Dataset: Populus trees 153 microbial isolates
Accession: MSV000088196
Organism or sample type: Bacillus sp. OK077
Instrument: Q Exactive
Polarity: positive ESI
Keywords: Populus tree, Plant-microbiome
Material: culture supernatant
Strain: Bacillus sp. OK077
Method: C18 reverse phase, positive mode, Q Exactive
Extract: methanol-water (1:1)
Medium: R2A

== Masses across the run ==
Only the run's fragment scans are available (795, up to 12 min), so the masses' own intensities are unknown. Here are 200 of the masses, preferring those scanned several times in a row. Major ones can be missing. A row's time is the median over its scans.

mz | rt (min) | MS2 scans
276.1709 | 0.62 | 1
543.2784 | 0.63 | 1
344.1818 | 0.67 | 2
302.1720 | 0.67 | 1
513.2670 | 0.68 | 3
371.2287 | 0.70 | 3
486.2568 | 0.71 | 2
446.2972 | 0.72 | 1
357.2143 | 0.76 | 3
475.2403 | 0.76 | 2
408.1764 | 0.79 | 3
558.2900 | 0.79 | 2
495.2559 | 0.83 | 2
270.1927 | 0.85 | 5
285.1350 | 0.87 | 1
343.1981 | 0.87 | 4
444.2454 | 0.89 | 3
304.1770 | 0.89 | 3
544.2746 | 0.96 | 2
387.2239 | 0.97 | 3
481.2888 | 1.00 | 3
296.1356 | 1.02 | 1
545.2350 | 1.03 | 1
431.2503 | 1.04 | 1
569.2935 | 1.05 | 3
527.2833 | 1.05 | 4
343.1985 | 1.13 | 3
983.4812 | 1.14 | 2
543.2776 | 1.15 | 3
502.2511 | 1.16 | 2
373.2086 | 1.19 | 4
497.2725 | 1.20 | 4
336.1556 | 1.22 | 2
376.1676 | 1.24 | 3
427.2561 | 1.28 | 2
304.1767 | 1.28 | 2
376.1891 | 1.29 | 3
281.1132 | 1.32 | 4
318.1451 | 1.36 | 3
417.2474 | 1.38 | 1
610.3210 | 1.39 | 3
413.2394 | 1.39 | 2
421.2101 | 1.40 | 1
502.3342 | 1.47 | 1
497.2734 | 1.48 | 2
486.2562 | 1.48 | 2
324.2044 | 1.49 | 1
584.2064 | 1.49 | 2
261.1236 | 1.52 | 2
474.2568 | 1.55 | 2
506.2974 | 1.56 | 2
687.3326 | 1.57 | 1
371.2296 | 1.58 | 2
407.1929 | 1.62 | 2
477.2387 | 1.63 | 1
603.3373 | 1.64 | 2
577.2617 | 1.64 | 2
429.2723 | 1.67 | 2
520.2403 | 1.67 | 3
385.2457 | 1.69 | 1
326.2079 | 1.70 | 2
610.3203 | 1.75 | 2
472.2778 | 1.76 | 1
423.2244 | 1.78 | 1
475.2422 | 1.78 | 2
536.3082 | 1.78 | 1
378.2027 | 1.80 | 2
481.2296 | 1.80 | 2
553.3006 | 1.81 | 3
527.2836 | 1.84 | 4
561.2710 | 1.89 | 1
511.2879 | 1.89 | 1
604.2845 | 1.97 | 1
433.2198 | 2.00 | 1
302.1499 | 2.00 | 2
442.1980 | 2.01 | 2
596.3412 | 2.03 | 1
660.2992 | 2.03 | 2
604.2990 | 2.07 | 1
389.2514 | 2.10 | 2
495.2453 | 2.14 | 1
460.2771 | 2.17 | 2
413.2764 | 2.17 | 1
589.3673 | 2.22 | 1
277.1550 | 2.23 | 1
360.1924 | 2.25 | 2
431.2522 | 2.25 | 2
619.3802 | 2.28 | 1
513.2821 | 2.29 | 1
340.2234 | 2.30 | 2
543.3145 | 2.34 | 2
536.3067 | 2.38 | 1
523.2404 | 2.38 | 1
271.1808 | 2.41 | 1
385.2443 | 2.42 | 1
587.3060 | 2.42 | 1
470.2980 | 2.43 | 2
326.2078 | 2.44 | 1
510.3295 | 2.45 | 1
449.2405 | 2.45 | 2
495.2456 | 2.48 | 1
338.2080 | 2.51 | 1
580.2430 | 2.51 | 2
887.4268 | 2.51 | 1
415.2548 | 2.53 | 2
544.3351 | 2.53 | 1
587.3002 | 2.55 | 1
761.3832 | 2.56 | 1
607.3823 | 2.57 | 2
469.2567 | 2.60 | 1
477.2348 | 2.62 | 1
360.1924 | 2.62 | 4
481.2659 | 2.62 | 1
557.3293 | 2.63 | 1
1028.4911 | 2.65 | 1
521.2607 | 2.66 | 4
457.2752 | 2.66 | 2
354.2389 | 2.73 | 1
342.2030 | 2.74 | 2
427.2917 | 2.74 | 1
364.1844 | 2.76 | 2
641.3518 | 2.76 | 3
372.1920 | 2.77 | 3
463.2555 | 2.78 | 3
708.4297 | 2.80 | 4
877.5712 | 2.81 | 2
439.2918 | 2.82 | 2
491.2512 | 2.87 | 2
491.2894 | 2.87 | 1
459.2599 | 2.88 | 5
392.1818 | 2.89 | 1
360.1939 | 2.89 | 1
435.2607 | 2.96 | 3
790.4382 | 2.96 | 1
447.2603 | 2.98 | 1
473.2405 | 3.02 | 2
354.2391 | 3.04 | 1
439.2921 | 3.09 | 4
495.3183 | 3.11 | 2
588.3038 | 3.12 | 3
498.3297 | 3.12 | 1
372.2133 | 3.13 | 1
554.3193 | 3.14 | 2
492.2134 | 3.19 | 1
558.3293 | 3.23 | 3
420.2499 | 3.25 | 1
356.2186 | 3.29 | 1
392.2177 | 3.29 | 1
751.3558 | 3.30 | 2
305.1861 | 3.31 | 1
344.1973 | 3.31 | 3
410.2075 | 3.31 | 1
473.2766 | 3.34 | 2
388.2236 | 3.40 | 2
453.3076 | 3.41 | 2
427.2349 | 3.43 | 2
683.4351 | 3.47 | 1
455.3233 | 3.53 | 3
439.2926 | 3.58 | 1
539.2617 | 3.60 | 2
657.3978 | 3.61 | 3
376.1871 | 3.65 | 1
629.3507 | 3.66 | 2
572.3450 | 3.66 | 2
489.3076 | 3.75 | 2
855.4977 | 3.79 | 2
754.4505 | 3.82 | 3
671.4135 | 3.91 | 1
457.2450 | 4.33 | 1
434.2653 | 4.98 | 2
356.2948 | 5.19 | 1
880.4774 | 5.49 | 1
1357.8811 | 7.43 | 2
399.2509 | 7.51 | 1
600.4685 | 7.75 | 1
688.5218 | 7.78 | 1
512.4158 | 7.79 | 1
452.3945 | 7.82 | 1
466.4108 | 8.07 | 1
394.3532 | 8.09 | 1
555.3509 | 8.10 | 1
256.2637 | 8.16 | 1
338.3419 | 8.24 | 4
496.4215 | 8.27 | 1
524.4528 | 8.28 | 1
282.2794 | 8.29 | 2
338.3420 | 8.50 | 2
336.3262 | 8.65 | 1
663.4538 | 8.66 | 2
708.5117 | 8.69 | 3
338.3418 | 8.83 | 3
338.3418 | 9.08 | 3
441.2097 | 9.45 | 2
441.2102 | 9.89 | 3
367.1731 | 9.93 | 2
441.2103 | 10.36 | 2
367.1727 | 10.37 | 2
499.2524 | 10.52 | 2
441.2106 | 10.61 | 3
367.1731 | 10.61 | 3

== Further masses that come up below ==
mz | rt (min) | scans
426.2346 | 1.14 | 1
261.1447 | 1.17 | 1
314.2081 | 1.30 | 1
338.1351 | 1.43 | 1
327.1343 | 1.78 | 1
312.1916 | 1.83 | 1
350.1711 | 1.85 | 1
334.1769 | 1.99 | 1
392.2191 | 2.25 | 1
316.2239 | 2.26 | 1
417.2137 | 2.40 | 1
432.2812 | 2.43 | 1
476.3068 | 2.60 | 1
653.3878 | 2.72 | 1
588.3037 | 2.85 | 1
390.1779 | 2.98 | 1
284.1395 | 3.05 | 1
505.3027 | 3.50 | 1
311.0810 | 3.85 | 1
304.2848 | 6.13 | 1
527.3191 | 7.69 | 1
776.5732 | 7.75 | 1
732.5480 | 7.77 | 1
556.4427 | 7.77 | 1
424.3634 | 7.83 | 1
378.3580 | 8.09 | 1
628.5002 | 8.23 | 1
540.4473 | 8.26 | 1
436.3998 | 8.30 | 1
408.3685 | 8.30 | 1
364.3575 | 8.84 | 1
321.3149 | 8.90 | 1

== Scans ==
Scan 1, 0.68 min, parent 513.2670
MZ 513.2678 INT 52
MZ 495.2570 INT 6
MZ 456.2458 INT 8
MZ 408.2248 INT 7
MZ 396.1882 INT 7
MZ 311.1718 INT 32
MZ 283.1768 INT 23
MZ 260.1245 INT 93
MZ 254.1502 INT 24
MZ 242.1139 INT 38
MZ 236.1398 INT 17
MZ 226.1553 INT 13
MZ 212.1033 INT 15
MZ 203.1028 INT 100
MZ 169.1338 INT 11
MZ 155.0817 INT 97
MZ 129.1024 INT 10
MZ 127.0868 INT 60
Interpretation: Likely CC(C)C(NC(=O)C1CCCN1C(=O)CN)C(=O)NCC(=O)N1CCCC1C(=O)NC(CO)C(=O)O or a close isomer (C22H36N6O8, [M+H]+). (p = 0.71). Likely class: Polypeptides.
Annotated peaks:
  127.0868 C6H11N2O+
  155.0817 C7H11N2O2+
  169.1338 C9H17N2O+
  203.1028 C8H15N2O4+
  212.1033 C9H14N3O3+
  226.1553 C11H20N3O2+
  236.1398 C12H18N3O2+
  242.1139 C10H16N3O4+
  254.1502 C12H20N3O3+
  260.1245 C10H18N3O5+
  283.1768 C13H23N4O3+
  311.1718 C14H23N4O4+
  396.1882 C17H26N5O6+
  408.2248 C19H30N5O5+
  456.2458 C20H34N5O7+
  495.2570 C22H35N6O7+
  513.2678 C22H37N6O8+ precursor

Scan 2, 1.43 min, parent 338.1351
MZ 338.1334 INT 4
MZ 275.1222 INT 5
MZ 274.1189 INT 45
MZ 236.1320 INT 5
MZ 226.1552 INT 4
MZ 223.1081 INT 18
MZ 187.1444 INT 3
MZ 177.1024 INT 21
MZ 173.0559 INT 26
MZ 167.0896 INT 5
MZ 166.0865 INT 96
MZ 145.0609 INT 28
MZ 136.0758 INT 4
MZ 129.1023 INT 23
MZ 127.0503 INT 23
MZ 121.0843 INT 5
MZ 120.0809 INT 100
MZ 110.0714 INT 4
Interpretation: Tentatively Asp-Gly-Phe, NC(CC(=O)O)C(=O)NCC(=O)NC(Cc1ccccc1)C(=O)O or a related isomer (C15H19N3O6, [M+H]+). (p = 0.63).
Annotated peaks:
  110.0714 C5H8N3+
  127.0503 C5H7N2O2+
  136.0758 C8H10NO+
  145.0609 C5H9N2O3+
  166.0865 C9H12NO2+
  173.0559 C6H9N2O4+
  177.1024 C10H13N2O+
  223.1081 C11H15N2O3+
  274.1189 C14H16N3O3+
  338.1334 C15H20N3O6+ precursor

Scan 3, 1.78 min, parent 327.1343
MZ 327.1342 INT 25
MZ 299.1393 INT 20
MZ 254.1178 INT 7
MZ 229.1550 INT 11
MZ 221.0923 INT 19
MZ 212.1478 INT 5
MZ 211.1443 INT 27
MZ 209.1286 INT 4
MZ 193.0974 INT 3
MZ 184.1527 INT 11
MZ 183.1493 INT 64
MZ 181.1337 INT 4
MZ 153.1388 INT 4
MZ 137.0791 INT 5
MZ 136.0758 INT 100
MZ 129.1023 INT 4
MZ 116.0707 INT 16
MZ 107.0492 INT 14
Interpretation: Tentatively O=C1NC(Cc2ccc(O)cc2)C(=O)NC1Cc1ccc(O)cc1 or a related isomer (C18H18N2O4, [M+H]+). (p = 0.64).
Annotated peaks:
  107.0492 C7H7O+
  116.0707 C5H10NO2+
  136.0758 C8H10NO+
  221.0923 C11H13N2O3+
  254.1178 C16H16NO2+
  299.1393 C17H19N2O3+
  327.1342 C18H19N2O4+ precursor

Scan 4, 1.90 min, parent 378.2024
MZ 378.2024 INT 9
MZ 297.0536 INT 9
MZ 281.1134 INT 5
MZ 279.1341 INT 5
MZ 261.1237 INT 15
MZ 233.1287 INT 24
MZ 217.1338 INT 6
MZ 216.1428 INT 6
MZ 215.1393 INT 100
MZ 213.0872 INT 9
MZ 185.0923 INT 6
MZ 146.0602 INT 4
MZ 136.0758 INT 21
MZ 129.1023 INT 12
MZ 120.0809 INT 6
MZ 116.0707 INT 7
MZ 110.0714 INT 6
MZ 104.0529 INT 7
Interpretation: Likely Tyr-Pro-Val, CC(C)C(NC(=O)C1CCCN1C(=O)C(N)Cc1ccc(O)cc1)C(=O)O or a close isomer (C19H27N3O5, [M+H]+). (p = 0.70).
Annotated peaks:
  110.0714 C5H8N3+
  116.0707 C5H10NO2+
  136.0758 C8H10NO+
  146.0602 C9H8NO+
  185.0923 C8H13N2O3+
  213.0872 C9H13N2O4+
  215.1393 C10H19N2O3+
  217.1338 C13H17N2O+
  233.1287 C13H17N2O2+
  261.1237 C14H17N2O3+
  279.1341 C14H19N2O4+
  281.1134 C13H17N2O5+
  378.2024 C19H28N3O5+ precursor

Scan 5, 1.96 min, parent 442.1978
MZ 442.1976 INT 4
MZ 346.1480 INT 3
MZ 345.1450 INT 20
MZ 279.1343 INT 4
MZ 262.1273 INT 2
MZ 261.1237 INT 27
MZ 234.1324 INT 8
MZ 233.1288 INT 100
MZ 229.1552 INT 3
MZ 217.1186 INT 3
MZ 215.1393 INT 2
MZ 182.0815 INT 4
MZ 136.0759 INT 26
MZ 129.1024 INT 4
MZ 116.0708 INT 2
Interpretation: Tentatively Pro-Tyr-Tyr, O=C(O)C(Cc1ccc(O)cc1)NC(=O)C(Cc1ccc(O)cc1)NC(=O)C1CCCN1 or a related isomer (C23H27N3O6, [M+H]+). (p = 0.52). Likely class: Polypeptides.
Chance of each structure for C23H27N3O6 [M+H]+:
  38% Pro-Tyr-Tyr, O=C(O)C(Cc1ccc(O)cc1)NC(=O)C(Cc1ccc(O)cc1)NC(=O)C1CCCN1
  62% not listed
Annotated peaks:
  136.0759 C8H10NO+
  233.1288 C13H17N2O2+
  261.1237 C14H17N2O3+
  345.1450 C18H21N2O5+
  442.1976 C23H28N3O6+ precursor

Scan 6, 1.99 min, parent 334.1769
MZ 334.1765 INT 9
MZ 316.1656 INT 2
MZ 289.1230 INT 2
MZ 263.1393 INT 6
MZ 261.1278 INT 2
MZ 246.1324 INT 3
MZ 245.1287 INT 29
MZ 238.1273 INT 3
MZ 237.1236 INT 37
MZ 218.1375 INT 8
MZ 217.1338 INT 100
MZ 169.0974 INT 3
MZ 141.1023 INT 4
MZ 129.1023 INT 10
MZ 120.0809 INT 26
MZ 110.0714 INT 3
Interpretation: Tentatively Pro-Phe-Ala, CC(NC(=O)C(Cc1ccccc1)NC(=O)C1CCCN1)C(=O)O or a related isomer (C17H23N3O4, [M+H]+). (p = 0.52). Likely class: Polypeptides.
Chance of each structure for C17H23N3O4 [M+H]+:
  38% Pro-Phe-Ala, CC(NC(=O)C(Cc1ccccc1)NC(=O)C1CCCN1)C(=O)O
  62% not listed
Annotated peaks:
  217.1338 C13H17N2O+
  237.1236 C12H17N2O3+
  245.1287 C14H17N2O2+
  263.1393 C14H19N2O3+
  334.1765 C17H24N3O4+ precursor

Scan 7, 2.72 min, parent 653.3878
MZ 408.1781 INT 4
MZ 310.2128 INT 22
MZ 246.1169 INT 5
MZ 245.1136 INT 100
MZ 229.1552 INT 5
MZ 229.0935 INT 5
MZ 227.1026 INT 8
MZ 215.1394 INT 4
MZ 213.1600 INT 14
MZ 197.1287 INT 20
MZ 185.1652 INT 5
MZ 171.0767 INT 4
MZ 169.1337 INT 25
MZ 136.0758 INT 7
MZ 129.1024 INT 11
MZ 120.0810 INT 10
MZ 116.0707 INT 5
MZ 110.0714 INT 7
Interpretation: Tentatively CC(C)CC(NC(=O)C(N)C(C)C)C(=O)N1CCCC1C(=O)NC(C(=O)N1CCCC1C(=O)NC(CCC(=O)O)C(=O)O)C(C)C or a related isomer (C31H52N6O9, [M+H]+). (p = 0.54).
Annotated peaks:
  110.0714 C5H8N3+
  116.0707 C5H10NO2+
  136.0758 C8H10NO+
  169.1337 C9H17N2O+
  185.1652 C10H21N2O+
  197.1287 C10H17N2O2+
  213.1600 C11H21N2O2+
  215.1394 C10H19N2O3+
  227.1026 C10H15N2O4+
  229.0935 C8H13N4O4+
  229.1552 C11H21N2O3+
  245.1136 C10H17N2O5+
  310.2128 C16H28N3O3+

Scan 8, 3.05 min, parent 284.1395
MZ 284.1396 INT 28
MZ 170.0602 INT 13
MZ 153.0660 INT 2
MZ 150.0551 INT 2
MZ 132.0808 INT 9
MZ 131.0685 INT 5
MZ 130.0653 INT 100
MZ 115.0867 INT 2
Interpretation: Neutral formula C16H17N3O2 ([M+H]+); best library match cyclo(L-Trp-L-Pro), SMILES O=C1NC(Cc2c[nH]c3ccccc23)C(=O)N2CCCC12. (Organic acids and derivatives > Carboxylic acids and derivatives).
Annotated peaks:
  115.0867 C5H11N2O+
  130.0653 C9H8N+ indolylmethyl (quinolinium)
  132.0808 C9H10N+ (piece *Cc1c[nH]c2ccccc12)
  153.0660 C7H9N2O2+ (piece *C1NC(=O)C2CCCN2C1=O)
  170.0602 C11H8NO+
  284.1396 C16H18N3O2+ precursor

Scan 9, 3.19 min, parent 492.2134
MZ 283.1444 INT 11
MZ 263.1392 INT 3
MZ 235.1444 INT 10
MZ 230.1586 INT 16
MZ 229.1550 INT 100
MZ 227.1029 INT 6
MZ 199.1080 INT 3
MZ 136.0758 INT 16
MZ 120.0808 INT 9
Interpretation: Tentatively Tyr-Phe-Tyr, NC(Cc1ccc(O)cc1)C(=O)NC(Cc1ccccc1)C(=O)NC(Cc1ccc(O)cc1)C(=O)O or a related isomer (C27H29N3O6, [M+H]+). (p = 0.52). Likely class: Polypeptides.
Chance of each structure for C27H29N3O6 [M+H]+:
  27% Tyr-Phe-Tyr, NC(Cc1ccc(O)cc1)C(=O)NC(Cc1ccccc1)C(=O)NC(Cc1ccc(O)cc1)C(=O)O
  9% Phe-Tyr-Tyr, NC(Cc1ccccc1)C(=O)NC(Cc1ccc(O)cc1)C(=O)NC(Cc1ccc(O)cc1)C(=O)O
  64% not listed
Annotated peaks:
  136.0758 C8H10NO+
  227.1029 C10H15N2O4+
  229.1550 C11H21N2O3+
  235.1444 C13H19N2O2+
  283.1444 C17H19N2O2+

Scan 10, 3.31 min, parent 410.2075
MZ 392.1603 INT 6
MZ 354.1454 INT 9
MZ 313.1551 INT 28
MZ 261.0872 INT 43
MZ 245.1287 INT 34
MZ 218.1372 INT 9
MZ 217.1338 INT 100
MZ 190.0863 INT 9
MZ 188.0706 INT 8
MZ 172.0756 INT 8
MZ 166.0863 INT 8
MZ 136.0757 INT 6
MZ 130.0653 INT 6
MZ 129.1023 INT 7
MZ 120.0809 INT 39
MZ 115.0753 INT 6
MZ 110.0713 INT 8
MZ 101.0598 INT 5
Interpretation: Tentatively Pro-Phe-Phe, O=C(O)C(Cc1ccccc1)NC(=O)C(Cc1ccccc1)NC(=O)C1CCCN1 or a related isomer (C23H27N3O4, [M+H]+). (p = 0.51). Likely class: Carboxylic acids and derivatives.
Chance of each structure for C23H27N3O4 [M+H]+:
  37% Pro-Phe-Phe, O=C(O)C(Cc1ccccc1)NC(=O)C(Cc1ccccc1)NC(=O)C1CCCN1
  63% not listed
Annotated peaks:
  101.0598 C5H9O2+
  110.0713 C5H8N3+
  115.0753 C6H11O2+
  130.0653 C9H8N+
  136.0757 C8H10NO+
  166.0863 C9H12NO2+
  172.0756 C11H10NO+
  188.0706 C11H10NO2+
  190.0863 C11H12NO2+
  217.1338 C13H17N2O+
  245.1287 C14H17N2O2+
  261.0872 C13H13N2O4+
  313.1551 C18H21N2O3+
  354.1454 C19H20N3O4+

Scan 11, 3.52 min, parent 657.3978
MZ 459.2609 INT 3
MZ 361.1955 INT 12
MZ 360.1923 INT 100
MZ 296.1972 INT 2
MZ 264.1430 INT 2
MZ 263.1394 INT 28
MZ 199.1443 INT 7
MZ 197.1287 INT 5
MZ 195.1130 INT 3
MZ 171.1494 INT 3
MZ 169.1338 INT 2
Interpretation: Likely CC(C)C(N)C(=O)NC(C(=O)NC(C(=O)N1CCCC1C(=O)N1CCCC1C(=O)NC(Cc1ccccc1)C(=O)O)C(C)C)C(C)C or a close isomer (C34H52N6O7, [M+H]+). (p = 0.72).
Annotated peaks:
  197.1287 C10H17N2O2+
  199.1443 C10H19N2O2+
  263.1394 C14H19N2O3+
  360.1923 C19H26N3O4+

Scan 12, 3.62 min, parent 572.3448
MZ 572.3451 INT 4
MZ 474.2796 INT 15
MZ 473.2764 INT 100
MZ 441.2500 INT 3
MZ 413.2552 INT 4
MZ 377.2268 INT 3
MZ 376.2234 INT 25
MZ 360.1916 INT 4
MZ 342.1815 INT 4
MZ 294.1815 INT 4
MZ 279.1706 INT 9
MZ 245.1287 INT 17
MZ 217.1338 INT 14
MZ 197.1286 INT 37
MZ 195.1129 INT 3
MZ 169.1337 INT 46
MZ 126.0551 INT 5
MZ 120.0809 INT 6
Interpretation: Tentatively CC(C)CC(NC(=O)C(Cc1ccccc1)NC(=O)C1CCCN1C(=O)C1CCCN1C(=O)C(N)C(C)C)C(=O)O or a related isomer (C30H45N5O6, [M+H]+). (p = 0.56). Likely class: Polypeptides.
Annotated peaks:
  126.0551 C6H8NO2+
  169.1337 C9H17N2O+
  197.1286 C10H17N2O2+
  217.1338 C13H17N2O+
  245.1287 C14H17N2O2+
  279.1706 C15H23N2O3+
  294.1815 C15H24N3O3+
  360.1916 C19H26N3O4+
  376.2234 C20H30N3O4+
  473.2764 C25H37N4O5+
  572.3451 C30H46N5O6+ precursor

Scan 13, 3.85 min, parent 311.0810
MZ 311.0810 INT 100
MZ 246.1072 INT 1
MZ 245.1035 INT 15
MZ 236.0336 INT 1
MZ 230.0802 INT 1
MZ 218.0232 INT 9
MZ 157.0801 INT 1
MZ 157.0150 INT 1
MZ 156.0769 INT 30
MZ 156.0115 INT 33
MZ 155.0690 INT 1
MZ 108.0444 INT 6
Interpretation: Level 2: Sulfadimethoxine | C12H14N4O4S | [M+H]+ | COc1cc(NS(=O)(=O)c2ccc(N)cc2)nc(OC)n1.
Annotated peaks:
  108.0444 C6H6NO+
  156.0115 C6H6NO2S+ (piece *S(=O)(=O)c1ccc(N)cc1)
  156.0769 C6H10N3O2+ (piece *Nc1cc(OC)nc(OC)n1)
  218.0232 C6H8N3O4S+ (piece *S(=O)(=O)Nc1cc(OC)nc(OC)n1)
  245.1035 C12H13N4O2+
  311.0810 C12H15N4O4S+ precursor

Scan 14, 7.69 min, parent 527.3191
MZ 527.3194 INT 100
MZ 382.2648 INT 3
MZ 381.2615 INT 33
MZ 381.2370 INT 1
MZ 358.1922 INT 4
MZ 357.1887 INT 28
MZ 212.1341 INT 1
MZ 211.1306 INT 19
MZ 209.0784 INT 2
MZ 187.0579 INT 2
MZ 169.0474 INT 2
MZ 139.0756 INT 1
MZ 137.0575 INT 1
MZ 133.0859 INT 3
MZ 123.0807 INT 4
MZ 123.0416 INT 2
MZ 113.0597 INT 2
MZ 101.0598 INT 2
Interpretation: Likely Rha-C10-C10, CCCCCCCC(CC(=O)O)OC(=O)CC(CCCCCCC)OC1OC(C)C(O)C(O)C1O or a close isomer (C26H48O9, [M+Na]+). (p = 0.79).
Annotated peaks:
  101.0598 C5H9O2+
  113.0597 C6H9O2+
  123.0416 C5H8NaO2+
  123.0807 C8H11O+
  133.0859 C6H13O3+
  169.0474 C6H10NaO4+
  187.0579 C6H12NaO5+
  209.0784 C9H14NaO4+
  211.1306 C10H20NaO3+
  357.1887 C16H30NaO7+
  381.2615 C20H38NaO5+
  527.3194 C26H48NaO9+ precursor

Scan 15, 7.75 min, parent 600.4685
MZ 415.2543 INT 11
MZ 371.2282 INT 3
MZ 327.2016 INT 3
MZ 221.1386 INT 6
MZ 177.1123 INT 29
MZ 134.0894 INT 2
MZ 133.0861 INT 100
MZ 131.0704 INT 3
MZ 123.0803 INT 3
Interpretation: Likely Polidocanol, CCCCCCCCCCCCOCCOCCOCCOCCOCCOCCOCCOCCOCCO or a close isomer (C30H62O10, [M+NH4]+). (p = 0.76). Likely class: Organooxygen compounds.
Annotated peaks:
  133.0861 C6H13O3+
  177.1123 C8H17O4+
  221.1386 C10H21O5+
  415.2543 C18H39O10+

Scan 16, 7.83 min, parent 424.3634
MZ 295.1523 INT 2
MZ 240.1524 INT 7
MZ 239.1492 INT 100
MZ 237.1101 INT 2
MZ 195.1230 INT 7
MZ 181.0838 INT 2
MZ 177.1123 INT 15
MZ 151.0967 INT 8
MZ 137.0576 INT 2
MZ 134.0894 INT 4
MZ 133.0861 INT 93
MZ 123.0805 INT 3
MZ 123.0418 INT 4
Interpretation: Likely Laureth-5, CCCCCCCCCCCCOCCOCCOCCOCCOCCO or a close isomer (C22H46O6, [M+NH4]+). (p = 0.79). Likely class: Organooxygen compounds.
Chance of each structure for C22H46O6 [M+NH4]+:
  44% Laureth-5, CCCCCCCCCCCCOCCOCCOCCOCCOCCO
  17% CCCCCCCCCCC(C)OCCOCCOCCOCCOCCO
  4% CCCCCCCCCC(CC)OCCOCCOCCOCCOCCO
  3% CCCCCCCC(CCCC)OCCOCCOCCOCCOCCO
  32% not listed
Annotated peaks:
  151.0967 C6H15O4+
  195.1230 C8H19O5+
  239.1492 C10H23O6+

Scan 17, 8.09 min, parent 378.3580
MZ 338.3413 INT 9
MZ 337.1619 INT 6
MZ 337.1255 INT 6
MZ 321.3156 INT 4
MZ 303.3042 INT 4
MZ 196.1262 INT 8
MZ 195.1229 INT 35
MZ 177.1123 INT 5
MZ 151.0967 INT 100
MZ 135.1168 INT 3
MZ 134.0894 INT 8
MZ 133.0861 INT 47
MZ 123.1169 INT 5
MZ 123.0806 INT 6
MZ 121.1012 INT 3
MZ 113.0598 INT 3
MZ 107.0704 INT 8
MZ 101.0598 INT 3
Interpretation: Tentatively 2-[2-(2-pentadecoxyethoxy)ethoxy]ethanol, CCCCCCCCCCCCCCCOCCOCCOCCO or a related isomer (C21H44O4, [M+NH4]+). (p = 0.54).
Annotated peaks:
  107.0704 C4H11O3+
  123.0806 C8H11O+
  123.1169 C9H15+
  151.0967 C6H15O4+

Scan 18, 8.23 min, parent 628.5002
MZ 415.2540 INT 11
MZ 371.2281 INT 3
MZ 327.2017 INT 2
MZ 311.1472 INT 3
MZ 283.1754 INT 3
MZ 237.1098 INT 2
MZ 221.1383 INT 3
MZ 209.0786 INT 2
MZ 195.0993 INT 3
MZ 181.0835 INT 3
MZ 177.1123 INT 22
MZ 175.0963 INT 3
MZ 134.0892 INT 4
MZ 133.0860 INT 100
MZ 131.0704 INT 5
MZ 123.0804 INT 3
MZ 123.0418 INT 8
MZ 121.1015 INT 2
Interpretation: Tentatively CCCCCCCCCCCCCCOCCOCCOCCOCCOCCOCCOCCOCCOCCO or a related isomer (C32H66O10, [M+NH4]+). (p = 0.51). Likely class: Organooxygen compounds.
Annotated peaks:
  131.0704 C6H11O3+
  133.0860 C6H13O3+
  177.1123 C8H17O4+
  415.2540 C18H39O10+

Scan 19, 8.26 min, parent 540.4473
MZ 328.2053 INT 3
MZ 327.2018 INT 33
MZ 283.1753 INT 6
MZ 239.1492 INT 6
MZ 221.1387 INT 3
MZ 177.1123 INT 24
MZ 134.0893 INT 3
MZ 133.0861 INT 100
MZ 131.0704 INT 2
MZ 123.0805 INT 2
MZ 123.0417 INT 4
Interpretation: Tentatively CCCCCCCCCCCCCCOCCOCCOCCOCCOCCOCCOCCO or a related isomer (C28H58O8, [M+NH4]+). (p = 0.51). Likely class: Organooxygen compounds.
Annotated peaks:
  239.1492 C10H23O6+
  283.1753 C12H27O7+
  327.2018 C14H31O8+

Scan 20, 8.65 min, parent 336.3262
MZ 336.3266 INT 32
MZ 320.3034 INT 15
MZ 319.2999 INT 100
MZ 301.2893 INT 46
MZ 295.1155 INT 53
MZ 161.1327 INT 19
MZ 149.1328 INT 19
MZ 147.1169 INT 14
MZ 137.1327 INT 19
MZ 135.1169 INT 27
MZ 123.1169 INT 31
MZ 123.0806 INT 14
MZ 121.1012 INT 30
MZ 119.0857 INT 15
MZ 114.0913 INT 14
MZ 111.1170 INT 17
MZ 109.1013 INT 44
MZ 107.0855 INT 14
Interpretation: Tentatively the lipid FA 22:2 amide (C22H41NO, [M+H]+). (p = 0.74).
Annotated peaks:
  107.0855 C8H11+
  109.1013 C8H13+
  111.1170 C8H15+
  114.0913 C6H12NO+
  119.0857 C9H11+
  121.1012 C9H13+
  123.0806 C8H11O+
  123.1169 C9H15+
  135.1169 C10H15+
  137.1327 C10H17+
  147.1169 C11H15+
  149.1328 C11H17+
  161.1327 C12H17+
  301.2893 C22H37+
  319.2999 C22H39O+
  336.3266 C22H42NO+ precursor

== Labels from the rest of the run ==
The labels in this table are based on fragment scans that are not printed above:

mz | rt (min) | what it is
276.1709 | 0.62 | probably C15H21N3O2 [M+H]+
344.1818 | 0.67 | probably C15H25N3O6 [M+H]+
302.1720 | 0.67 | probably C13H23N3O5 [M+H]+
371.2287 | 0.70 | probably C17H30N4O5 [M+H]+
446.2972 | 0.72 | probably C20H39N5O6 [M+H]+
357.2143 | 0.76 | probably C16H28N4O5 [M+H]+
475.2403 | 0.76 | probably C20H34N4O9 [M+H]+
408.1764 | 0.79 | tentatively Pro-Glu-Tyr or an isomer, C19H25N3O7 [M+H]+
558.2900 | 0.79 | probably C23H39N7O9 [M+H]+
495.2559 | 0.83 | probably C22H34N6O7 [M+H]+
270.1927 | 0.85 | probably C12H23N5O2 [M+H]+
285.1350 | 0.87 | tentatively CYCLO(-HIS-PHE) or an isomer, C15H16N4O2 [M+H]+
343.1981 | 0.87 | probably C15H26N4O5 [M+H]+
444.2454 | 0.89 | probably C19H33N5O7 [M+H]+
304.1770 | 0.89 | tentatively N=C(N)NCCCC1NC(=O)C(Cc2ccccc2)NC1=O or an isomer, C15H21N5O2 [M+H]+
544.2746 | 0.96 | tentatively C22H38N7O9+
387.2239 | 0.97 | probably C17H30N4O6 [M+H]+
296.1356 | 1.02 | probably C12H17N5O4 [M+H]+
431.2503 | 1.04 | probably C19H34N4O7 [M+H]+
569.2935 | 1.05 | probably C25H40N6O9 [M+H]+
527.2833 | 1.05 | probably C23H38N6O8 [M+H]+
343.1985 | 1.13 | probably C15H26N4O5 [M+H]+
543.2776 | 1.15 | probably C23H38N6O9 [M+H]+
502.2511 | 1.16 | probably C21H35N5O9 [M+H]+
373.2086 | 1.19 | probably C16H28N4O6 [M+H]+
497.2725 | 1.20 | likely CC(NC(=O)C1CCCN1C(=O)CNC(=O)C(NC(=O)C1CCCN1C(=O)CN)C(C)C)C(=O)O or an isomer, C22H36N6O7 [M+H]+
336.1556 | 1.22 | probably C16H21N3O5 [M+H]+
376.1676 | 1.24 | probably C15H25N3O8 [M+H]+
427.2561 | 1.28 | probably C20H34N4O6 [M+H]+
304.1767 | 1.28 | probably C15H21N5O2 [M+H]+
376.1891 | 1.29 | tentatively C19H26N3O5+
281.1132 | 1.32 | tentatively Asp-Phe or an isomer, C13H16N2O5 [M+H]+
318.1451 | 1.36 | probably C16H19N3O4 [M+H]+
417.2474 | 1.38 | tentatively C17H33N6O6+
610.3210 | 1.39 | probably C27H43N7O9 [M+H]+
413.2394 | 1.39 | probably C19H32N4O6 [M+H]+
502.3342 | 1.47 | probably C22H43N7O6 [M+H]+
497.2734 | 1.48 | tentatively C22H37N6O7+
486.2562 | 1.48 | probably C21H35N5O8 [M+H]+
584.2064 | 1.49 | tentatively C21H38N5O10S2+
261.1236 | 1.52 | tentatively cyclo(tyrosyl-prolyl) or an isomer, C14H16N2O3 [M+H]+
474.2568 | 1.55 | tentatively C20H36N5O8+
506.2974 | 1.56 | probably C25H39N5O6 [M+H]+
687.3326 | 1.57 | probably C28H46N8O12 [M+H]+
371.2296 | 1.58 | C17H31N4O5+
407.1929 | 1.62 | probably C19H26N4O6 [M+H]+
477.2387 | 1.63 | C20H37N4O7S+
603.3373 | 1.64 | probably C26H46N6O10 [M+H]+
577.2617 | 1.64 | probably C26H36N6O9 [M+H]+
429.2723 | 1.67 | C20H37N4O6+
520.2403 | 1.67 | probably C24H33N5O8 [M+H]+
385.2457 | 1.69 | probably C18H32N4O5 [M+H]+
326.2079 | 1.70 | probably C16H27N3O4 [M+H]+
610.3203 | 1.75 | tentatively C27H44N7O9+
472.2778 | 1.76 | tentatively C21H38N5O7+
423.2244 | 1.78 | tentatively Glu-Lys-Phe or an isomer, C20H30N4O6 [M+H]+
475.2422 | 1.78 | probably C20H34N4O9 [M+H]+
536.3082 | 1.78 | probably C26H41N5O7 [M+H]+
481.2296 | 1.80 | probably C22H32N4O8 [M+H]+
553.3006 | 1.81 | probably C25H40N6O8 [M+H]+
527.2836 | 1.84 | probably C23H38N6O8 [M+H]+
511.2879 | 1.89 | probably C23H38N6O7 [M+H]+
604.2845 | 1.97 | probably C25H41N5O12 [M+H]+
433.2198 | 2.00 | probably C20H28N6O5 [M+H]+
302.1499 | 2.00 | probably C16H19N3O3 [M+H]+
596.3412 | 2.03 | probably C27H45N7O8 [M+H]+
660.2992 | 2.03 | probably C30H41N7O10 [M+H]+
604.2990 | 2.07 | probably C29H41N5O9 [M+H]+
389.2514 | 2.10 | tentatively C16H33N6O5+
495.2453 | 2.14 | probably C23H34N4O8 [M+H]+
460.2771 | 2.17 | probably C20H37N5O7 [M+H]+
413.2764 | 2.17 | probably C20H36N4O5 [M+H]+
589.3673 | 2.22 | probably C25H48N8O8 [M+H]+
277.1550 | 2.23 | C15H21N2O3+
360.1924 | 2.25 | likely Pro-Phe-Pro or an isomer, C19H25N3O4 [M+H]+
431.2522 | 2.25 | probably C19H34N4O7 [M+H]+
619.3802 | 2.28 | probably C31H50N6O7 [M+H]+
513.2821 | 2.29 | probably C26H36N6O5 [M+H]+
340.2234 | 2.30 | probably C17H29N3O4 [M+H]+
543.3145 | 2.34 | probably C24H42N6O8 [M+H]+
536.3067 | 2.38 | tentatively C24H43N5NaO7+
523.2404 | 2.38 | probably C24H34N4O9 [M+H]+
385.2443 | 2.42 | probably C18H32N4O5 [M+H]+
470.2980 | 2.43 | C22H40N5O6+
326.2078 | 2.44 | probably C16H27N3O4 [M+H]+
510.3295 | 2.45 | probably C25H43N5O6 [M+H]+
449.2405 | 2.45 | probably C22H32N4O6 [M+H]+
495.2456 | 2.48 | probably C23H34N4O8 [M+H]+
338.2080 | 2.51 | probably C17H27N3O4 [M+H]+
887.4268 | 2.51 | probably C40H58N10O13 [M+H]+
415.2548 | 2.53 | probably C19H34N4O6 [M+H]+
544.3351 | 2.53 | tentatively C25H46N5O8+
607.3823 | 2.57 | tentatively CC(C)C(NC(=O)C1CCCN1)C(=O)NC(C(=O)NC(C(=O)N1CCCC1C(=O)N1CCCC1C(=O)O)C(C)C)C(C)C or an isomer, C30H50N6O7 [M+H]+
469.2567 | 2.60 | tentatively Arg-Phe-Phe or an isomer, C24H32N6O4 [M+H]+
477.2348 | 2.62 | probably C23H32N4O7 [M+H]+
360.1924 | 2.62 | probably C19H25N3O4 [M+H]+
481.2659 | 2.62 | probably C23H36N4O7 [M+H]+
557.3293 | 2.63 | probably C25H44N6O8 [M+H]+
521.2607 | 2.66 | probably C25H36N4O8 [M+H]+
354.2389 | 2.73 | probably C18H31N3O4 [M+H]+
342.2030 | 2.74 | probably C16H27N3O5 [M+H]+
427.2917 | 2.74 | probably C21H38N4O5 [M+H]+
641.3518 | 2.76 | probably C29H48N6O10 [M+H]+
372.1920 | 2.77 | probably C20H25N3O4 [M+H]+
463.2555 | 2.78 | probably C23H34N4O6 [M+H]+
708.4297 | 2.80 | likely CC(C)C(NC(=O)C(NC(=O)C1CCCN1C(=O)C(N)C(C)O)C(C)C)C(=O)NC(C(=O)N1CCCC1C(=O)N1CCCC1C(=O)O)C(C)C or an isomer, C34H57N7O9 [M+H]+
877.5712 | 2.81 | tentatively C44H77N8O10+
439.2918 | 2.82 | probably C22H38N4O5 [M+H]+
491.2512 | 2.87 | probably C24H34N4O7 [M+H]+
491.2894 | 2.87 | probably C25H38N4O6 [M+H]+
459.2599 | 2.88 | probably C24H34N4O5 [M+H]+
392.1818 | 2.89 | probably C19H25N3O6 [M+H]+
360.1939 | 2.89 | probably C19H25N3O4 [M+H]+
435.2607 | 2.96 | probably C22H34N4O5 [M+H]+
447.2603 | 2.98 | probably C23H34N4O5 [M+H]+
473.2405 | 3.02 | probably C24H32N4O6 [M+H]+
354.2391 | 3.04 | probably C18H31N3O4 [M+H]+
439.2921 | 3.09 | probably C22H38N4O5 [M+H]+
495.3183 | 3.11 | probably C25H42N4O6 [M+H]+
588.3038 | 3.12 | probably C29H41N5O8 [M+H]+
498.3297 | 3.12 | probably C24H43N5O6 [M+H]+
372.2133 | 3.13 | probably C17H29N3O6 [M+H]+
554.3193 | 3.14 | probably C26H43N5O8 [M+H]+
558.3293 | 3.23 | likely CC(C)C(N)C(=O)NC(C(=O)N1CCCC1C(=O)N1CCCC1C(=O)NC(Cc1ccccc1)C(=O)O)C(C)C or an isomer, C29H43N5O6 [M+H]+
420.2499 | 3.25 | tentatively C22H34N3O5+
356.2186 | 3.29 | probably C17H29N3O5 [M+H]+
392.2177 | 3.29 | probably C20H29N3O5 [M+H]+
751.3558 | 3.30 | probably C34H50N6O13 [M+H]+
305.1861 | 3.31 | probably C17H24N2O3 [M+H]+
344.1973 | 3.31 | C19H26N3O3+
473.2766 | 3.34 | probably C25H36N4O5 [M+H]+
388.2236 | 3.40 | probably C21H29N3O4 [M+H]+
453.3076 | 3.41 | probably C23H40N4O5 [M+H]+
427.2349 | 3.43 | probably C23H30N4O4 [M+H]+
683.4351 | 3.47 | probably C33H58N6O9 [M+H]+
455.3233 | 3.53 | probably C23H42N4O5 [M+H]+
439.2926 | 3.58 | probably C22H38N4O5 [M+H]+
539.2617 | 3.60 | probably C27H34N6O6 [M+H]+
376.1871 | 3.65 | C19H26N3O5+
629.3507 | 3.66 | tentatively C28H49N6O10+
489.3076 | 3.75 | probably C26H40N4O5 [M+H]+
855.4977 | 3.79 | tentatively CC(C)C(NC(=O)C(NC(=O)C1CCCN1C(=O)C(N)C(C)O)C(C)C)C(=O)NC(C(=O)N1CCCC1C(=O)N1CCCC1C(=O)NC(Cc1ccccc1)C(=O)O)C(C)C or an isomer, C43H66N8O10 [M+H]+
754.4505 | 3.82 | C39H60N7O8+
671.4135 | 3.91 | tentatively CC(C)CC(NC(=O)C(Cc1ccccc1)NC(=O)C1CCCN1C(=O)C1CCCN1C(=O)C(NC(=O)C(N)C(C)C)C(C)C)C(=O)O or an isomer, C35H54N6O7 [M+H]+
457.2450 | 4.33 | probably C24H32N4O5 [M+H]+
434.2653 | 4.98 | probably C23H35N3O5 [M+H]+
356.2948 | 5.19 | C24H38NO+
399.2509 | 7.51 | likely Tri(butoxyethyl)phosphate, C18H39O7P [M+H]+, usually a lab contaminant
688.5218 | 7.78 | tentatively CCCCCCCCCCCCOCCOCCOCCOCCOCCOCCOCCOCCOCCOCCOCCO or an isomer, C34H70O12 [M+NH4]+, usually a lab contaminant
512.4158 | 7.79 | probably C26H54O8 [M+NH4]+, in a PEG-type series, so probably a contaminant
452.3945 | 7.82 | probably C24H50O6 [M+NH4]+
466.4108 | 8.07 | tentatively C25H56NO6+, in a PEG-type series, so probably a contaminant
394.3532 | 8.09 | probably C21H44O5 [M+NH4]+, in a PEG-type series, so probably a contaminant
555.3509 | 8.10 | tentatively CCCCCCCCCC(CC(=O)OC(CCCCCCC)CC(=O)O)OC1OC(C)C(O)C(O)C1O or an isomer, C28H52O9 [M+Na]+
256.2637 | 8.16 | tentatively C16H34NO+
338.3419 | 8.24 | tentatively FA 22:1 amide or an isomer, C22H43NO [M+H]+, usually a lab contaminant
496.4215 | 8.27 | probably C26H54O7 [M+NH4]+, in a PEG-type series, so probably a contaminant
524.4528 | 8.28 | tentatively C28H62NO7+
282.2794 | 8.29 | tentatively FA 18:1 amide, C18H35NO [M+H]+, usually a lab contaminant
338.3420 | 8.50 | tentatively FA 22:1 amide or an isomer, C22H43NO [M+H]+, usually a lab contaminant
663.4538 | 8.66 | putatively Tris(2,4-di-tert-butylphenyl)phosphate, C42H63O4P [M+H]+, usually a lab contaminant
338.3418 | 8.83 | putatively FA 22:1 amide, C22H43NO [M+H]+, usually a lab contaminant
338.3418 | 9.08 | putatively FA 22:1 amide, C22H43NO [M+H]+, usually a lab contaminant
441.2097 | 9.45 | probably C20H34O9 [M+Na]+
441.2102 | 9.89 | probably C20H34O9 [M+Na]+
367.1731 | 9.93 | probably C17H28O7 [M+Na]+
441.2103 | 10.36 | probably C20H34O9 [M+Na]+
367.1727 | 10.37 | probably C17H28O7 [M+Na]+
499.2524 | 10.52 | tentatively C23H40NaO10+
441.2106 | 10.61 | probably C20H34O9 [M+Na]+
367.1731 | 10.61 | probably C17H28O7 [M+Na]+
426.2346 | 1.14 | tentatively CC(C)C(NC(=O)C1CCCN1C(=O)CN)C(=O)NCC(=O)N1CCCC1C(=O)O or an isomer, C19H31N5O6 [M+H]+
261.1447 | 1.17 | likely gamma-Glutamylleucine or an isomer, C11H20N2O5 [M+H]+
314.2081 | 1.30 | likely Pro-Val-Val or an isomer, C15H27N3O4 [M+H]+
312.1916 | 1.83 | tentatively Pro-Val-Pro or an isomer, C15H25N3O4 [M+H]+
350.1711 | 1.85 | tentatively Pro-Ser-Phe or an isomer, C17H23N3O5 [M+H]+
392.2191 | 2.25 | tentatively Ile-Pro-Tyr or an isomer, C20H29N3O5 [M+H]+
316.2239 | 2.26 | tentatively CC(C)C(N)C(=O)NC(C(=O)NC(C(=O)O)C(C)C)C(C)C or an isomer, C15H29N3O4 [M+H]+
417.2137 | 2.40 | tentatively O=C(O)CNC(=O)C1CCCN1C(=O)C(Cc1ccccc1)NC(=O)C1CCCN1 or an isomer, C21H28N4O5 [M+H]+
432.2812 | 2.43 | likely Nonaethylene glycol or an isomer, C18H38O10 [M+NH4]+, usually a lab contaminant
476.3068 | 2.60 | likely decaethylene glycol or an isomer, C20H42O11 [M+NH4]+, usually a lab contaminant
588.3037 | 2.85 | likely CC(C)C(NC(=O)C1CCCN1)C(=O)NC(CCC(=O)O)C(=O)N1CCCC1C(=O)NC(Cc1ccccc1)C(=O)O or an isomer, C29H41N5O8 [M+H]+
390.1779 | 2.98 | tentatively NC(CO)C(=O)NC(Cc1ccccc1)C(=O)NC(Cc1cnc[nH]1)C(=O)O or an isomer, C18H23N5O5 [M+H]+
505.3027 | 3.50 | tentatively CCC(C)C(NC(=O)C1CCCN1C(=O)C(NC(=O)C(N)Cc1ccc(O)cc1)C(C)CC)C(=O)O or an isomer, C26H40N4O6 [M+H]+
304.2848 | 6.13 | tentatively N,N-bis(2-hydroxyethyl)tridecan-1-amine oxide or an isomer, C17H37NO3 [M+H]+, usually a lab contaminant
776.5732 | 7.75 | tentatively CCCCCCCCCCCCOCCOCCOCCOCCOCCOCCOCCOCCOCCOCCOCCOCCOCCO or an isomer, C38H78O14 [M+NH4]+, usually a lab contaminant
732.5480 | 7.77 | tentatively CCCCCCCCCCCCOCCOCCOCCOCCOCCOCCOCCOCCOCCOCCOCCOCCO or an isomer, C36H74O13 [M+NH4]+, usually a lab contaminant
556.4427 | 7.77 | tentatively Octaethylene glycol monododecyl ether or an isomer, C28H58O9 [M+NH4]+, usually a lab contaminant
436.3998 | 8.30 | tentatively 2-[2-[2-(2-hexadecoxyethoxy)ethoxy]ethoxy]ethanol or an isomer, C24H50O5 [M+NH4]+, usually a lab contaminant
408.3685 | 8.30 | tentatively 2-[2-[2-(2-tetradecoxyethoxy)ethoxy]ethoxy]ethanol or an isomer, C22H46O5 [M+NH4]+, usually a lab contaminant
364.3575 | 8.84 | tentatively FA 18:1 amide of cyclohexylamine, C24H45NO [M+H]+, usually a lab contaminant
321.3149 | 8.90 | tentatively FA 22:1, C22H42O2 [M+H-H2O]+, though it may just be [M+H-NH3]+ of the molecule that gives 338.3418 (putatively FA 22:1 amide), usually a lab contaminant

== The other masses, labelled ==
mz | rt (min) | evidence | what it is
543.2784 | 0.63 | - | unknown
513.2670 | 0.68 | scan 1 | likely CC(C)C(NC(=O)C1CCCN1C(=O)CN)C(=O)NCC(=O)N1CCCC1C(=O)NC(CO)C(=O)O or an isomer, C22H36N6O8 [M+H]+
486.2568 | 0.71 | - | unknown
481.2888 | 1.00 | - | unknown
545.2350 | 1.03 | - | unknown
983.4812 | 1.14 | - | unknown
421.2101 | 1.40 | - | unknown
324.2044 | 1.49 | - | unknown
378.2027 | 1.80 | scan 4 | likely Tyr-Pro-Val or an isomer, C19H27N3O5 [M+H]+
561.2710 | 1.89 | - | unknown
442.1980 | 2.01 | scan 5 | tentatively Pro-Tyr-Tyr or an isomer, C23H27N3O6 [M+H]+
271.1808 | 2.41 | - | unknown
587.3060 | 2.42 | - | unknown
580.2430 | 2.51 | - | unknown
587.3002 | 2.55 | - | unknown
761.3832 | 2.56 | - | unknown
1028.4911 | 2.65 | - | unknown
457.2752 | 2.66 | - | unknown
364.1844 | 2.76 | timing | probably [M+Na]+ of the molecule that gives 342.2030 (C16H27N3O5)
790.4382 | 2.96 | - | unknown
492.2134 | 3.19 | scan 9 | tentatively Tyr-Phe-Tyr or an isomer, C27H29N3O6 [M+H]+
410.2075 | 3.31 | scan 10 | tentatively Pro-Phe-Phe or an isomer, C23H27N3O4 [M+H]+
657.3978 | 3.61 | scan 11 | likely CC(C)C(N)C(=O)NC(C(=O)NC(C(=O)N1CCCC1C(=O)N1CCCC1C(=O)NC(Cc1ccccc1)C(=O)O)C(C)C)C(C)C or an isomer, C34H52N6O7 [M+H]+
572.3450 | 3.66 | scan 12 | tentatively CC(C)CC(NC(=O)C(Cc1ccccc1)NC(=O)C1CCCN1C(=O)C1CCCN1C(=O)C(N)C(C)C)C(=O)O or an isomer, C30H45N5O6 [M+H]+
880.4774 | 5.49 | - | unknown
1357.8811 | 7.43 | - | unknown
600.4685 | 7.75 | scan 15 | likely Polidocanol or an isomer, C30H62O10 [M+NH4]+, usually a lab contaminant
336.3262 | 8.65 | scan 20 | tentatively FA 22:2 amide, C22H41NO [M+H]+, usually a lab contaminant
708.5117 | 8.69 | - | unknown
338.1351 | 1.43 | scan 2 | tentatively Asp-Gly-Phe or an isomer, C15H19N3O6 [M+H]+
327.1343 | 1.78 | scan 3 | tentatively O=C1NC(Cc2ccc(O)cc2)C(=O)NC1Cc1ccc(O)cc1 or an isomer, C18H18N2O4 [M+H]+
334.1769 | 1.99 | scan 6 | tentatively Pro-Phe-Ala or an isomer, C17H23N3O4 [M+H]+
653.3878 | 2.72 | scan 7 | tentatively CC(C)CC(NC(=O)C(N)C(C)C)C(=O)N1CCCC1C(=O)NC(C(=O)N1CCCC1C(=O)NC(CCC(=O)O)C(=O)O)C(C)C or an isomer, C31H52N6O9 [M+H]+
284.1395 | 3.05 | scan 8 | putatively cyclo(L-Trp-L-Pro), C16H17N3O2 [M+H]+
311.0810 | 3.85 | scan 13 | putatively Sulfadimethoxine, C12H14N4O4S [M+H]+, often an added standard
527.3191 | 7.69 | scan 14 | likely Rha-C10-C10 or an isomer, C26H48O9 [M+Na]+
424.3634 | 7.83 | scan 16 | likely Laureth-5 or an isomer, C22H46O6 [M+NH4]+, usually a lab contaminant
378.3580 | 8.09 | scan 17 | tentatively 2-[2-(2-pentadecoxyethoxy)ethoxy]ethanol or an isomer, C21H44O4 [M+NH4]+, usually a lab contaminant
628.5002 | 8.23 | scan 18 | tentatively CCCCCCCCCCCCCCOCCOCCOCCOCCOCCOCCOCCOCCOCCO or an isomer, C32H66O10 [M+NH4]+, usually a lab contaminant
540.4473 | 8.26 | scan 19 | tentatively CCCCCCCCCCCCCCOCCOCCOCCOCCOCCOCCOCCO or an isomer, C28H58O8 [M+NH4]+, usually a lab contaminant

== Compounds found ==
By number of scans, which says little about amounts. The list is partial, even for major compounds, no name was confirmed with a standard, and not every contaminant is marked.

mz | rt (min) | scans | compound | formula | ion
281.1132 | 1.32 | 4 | tentatively Asp-Phe or an isomer | C13H16N2O5 | [M+H]+
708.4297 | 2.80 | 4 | likely CC(C)C(NC(=O)C(NC(=O)C1CCCN1C(=O)C(N)C(C)O)C(C)C)C(=O)NC(C(=O)N1CCCC1C(=O)N1CCCC1C(=O)O)C(C)C or an isomer | C34H57N7O9 | [M+H]+
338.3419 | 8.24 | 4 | tentatively FA 22:1 amide or an isomer, usually a lab contaminant | C22H43NO | [M+H]+
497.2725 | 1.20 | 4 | likely CC(NC(=O)C1CCCN1C(=O)CNC(=O)C(NC(=O)C1CCCN1C(=O)CN)C(C)C)C(=O)O or an isomer | C22H36N6O7 | [M+H]+
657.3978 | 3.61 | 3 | likely CC(C)C(N)C(=O)NC(C(=O)NC(C(=O)N1CCCC1C(=O)N1CCCC1C(=O)NC(Cc1ccccc1)C(=O)O)C(C)C)C(C)C or an isomer | C34H52N6O7 | [M+H]+
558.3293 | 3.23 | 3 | likely CC(C)C(N)C(=O)NC(C(=O)N1CCCC1C(=O)N1CCCC1C(=O)NC(Cc1ccccc1)C(=O)O)C(C)C or an isomer | C29H43N5O6 | [M+H]+
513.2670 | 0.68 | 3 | likely CC(C)C(NC(=O)C1CCCN1C(=O)CN)C(=O)NCC(=O)N1CCCC1C(=O)NC(CO)C(=O)O or an isomer | C22H36N6O8 | [M+H]+
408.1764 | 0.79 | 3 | tentatively Pro-Glu-Tyr or an isomer | C19H25N3O7 | [M+H]+
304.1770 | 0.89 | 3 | tentatively N=C(N)NCCCC1NC(=O)C(Cc2ccccc2)NC1=O or an isomer | C15H21N5O2 | [M+H]+
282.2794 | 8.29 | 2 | tentatively FA 18:1 amide, usually a lab contaminant | C18H35NO | [M+H]+
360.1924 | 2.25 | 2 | likely Pro-Phe-Pro or an isomer | C19H25N3O4 | [M+H]+
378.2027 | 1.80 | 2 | likely Tyr-Pro-Val or an isomer | C19H27N3O5 | [M+H]+
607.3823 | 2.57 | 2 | tentatively CC(C)C(NC(=O)C1CCCN1)C(=O)NC(C(=O)NC(C(=O)N1CCCC1C(=O)N1CCCC1C(=O)O)C(C)C)C(C)C or an isomer | C30H50N6O7 | [M+H]+
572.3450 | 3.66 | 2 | tentatively CC(C)CC(NC(=O)C(Cc1ccccc1)NC(=O)C1CCCN1C(=O)C1CCCN1C(=O)C(N)C(C)C)C(=O)O or an isomer | C30H45N5O6 | [M+H]+
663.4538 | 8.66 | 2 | putatively Tris(2,4-di-tert-butylphenyl)phosphate, usually a lab contaminant | C42H63O4P | [M+H]+
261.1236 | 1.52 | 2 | tentatively cyclo(tyrosyl-prolyl) or an isomer | C14H16N2O3 | [M+H]+
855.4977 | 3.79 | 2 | tentatively CC(C)C(NC(=O)C(NC(=O)C1CCCN1C(=O)C(N)C(C)O)C(C)C)C(=O)NC(C(=O)N1CCCC1C(=O)N1CCCC1C(=O)NC(Cc1ccccc1)C(=O)O)C(C)C or an isomer | C43H66N8O10 | [M+H]+
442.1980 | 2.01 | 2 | tentatively Pro-Tyr-Tyr or an isomer | C23H27N3O6 | [M+H]+
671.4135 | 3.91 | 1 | tentatively CC(C)CC(NC(=O)C(Cc1ccccc1)NC(=O)C1CCCN1C(=O)C1CCCN1C(=O)C(NC(=O)C(N)C(C)C)C(C)C)C(=O)O or an isomer | C35H54N6O7 | [M+H]+
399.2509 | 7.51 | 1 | likely Tri(butoxyethyl)phosphate, usually a lab contaminant | C18H39O7P | [M+H]+
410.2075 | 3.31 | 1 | tentatively Pro-Phe-Phe or an isomer | C23H27N3O4 | [M+H]+
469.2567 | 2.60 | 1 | tentatively Arg-Phe-Phe or an isomer | C24H32N6O4 | [M+H]+
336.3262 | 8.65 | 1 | tentatively FA 22:2 amide, usually a lab contaminant | C22H41NO | [M+H]+
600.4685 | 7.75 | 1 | likely Polidocanol or an isomer, usually a lab contaminant | C30H62O10 | [M+NH4]+
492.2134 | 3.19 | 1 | tentatively Tyr-Phe-Tyr or an isomer | C27H29N3O6 | [M+H]+
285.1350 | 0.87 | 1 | tentatively CYCLO(-HIS-PHE) or an isomer | C15H16N4O2 | [M+H]+
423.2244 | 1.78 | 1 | tentatively Glu-Lys-Phe or an isomer | C20H30N4O6 | [M+H]+
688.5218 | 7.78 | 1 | tentatively CCCCCCCCCCCCOCCOCCOCCOCCOCCOCCOCCOCCOCCOCCOCCO or an isomer, usually a lab contaminant | C34H70O12 | [M+NH4]+
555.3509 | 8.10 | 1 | tentatively CCCCCCCCCC(CC(=O)OC(CCCCCCC)CC(=O)O)OC1OC(C)C(O)C(O)C1O or an isomer | C28H52O9 | [M+Na]+
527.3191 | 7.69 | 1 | likely Rha-C10-C10 or an isomer | C26H48O9 | [M+Na]+
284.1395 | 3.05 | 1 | putatively cyclo(L-Trp-L-Pro) | C16H17N3O2 | [M+H]+
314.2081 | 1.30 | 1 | likely Pro-Val-Val or an isomer | C15H27N3O4 | [M+H]+
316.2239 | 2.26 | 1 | tentatively CC(C)C(N)C(=O)NC(C(=O)NC(C(=O)O)C(C)C)C(C)C or an isomer | C15H29N3O4 | [M+H]+
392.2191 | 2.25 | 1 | tentatively Ile-Pro-Tyr or an isomer | C20H29N3O5 | [M+H]+
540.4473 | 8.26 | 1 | tentatively CCCCCCCCCCCCCCOCCOCCOCCOCCOCCOCCOCCO or an isomer, usually a lab contaminant | C28H58O8 | [M+NH4]+
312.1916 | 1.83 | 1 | tentatively Pro-Val-Pro or an isomer | C15H25N3O4 | [M+H]+
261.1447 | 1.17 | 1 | likely gamma-Glutamylleucine or an isomer | C11H20N2O5 | [M+H]+
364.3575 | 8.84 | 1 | tentatively FA 18:1 amide of cyclohexylamine, usually a lab contaminant | C24H45NO | [M+H]+
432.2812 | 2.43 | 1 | likely Nonaethylene glycol or an isomer, usually a lab contaminant | C18H38O10 | [M+NH4]+
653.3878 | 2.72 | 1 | tentatively CC(C)CC(NC(=O)C(N)C(C)C)C(=O)N1CCCC1C(=O)NC(C(=O)N1CCCC1C(=O)NC(CCC(=O)O)C(=O)O)C(C)C or an isomer | C31H52N6O9 | [M+H]+
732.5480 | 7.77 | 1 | tentatively CCCCCCCCCCCCOCCOCCOCCOCCOCCOCCOCCOCCOCCOCCOCCOCCO or an isomer, usually a lab contaminant | C36H74O13 | [M+NH4]+
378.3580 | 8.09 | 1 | tentatively 2-[2-(2-pentadecoxyethoxy)ethoxy]ethanol or an isomer, usually a lab contaminant | C21H44O4 | [M+NH4]+
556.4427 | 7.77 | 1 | tentatively Octaethylene glycol monododecyl ether or an isomer, usually a lab contaminant | C28H58O9 | [M+NH4]+
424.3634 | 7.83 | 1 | likely Laureth-5 or an isomer, usually a lab contaminant | C22H46O6 | [M+NH4]+
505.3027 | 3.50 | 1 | tentatively CCC(C)C(NC(=O)C1CCCN1C(=O)C(NC(=O)C(N)Cc1ccc(O)cc1)C(C)CC)C(=O)O or an isomer | C26H40N4O6 | [M+H]+
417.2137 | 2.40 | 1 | tentatively O=C(O)CNC(=O)C1CCCN1C(=O)C(Cc1ccccc1)NC(=O)C1CCCN1 or an isomer | C21H28N4O5 | [M+H]+
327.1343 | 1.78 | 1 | tentatively O=C1NC(Cc2ccc(O)cc2)C(=O)NC1Cc1ccc(O)cc1 or an isomer | C18H18N2O4 | [M+H]+
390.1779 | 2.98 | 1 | tentatively NC(CO)C(=O)NC(Cc1ccccc1)C(=O)NC(Cc1cnc[nH]1)C(=O)O or an isomer | C18H23N5O5 | [M+H]+
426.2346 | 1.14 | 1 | tentatively CC(C)C(NC(=O)C1CCCN1C(=O)CN)C(=O)NCC(=O)N1CCCC1C(=O)O or an isomer | C19H31N5O6 | [M+H]+
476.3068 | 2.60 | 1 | likely decaethylene glycol or an isomer, usually a lab contaminant | C20H42O11 | [M+NH4]+
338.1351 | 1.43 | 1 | tentatively Asp-Gly-Phe or an isomer | C15H19N3O6 | [M+H]+
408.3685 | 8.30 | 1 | tentatively 2-[2-[2-(2-tetradecoxyethoxy)ethoxy]ethoxy]ethanol or an isomer, usually a lab contaminant | C22H46O5 | [M+NH4]+
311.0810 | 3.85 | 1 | putatively Sulfadimethoxine, often an added standard | C12H14N4O4S | [M+H]+
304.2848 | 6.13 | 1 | tentatively N,N-bis(2-hydroxyethyl)tridecan-1-amine oxide or an isomer, usually a lab contaminant | C17H37NO3 | [M+H]+
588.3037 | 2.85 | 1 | likely CC(C)C(NC(=O)C1CCCN1)C(=O)NC(CCC(=O)O)C(=O)N1CCCC1C(=O)NC(Cc1ccccc1)C(=O)O or an isomer | C29H41N5O8 | [M+H]+
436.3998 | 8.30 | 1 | tentatively 2-[2-[2-(2-hexadecoxyethoxy)ethoxy]ethoxy]ethanol or an isomer, usually a lab contaminant | C24H50O5 | [M+NH4]+
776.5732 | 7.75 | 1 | tentatively CCCCCCCCCCCCOCCOCCOCCOCCOCCOCCOCCOCCOCCOCCOCCOCCOCCO or an isomer, usually a lab contaminant | C38H78O14 | [M+NH4]+
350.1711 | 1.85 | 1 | tentatively Pro-Ser-Phe or an isomer | C17H23N3O5 | [M+H]+
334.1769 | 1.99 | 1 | tentatively Pro-Phe-Ala or an isomer | C17H23N3O4 | [M+H]+
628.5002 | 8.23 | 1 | tentatively CCCCCCCCCCCCCCOCCOCCOCCOCCOCCOCCOCCOCCOCCO or an isomer, usually a lab contaminant | C32H66O10 | [M+NH4]+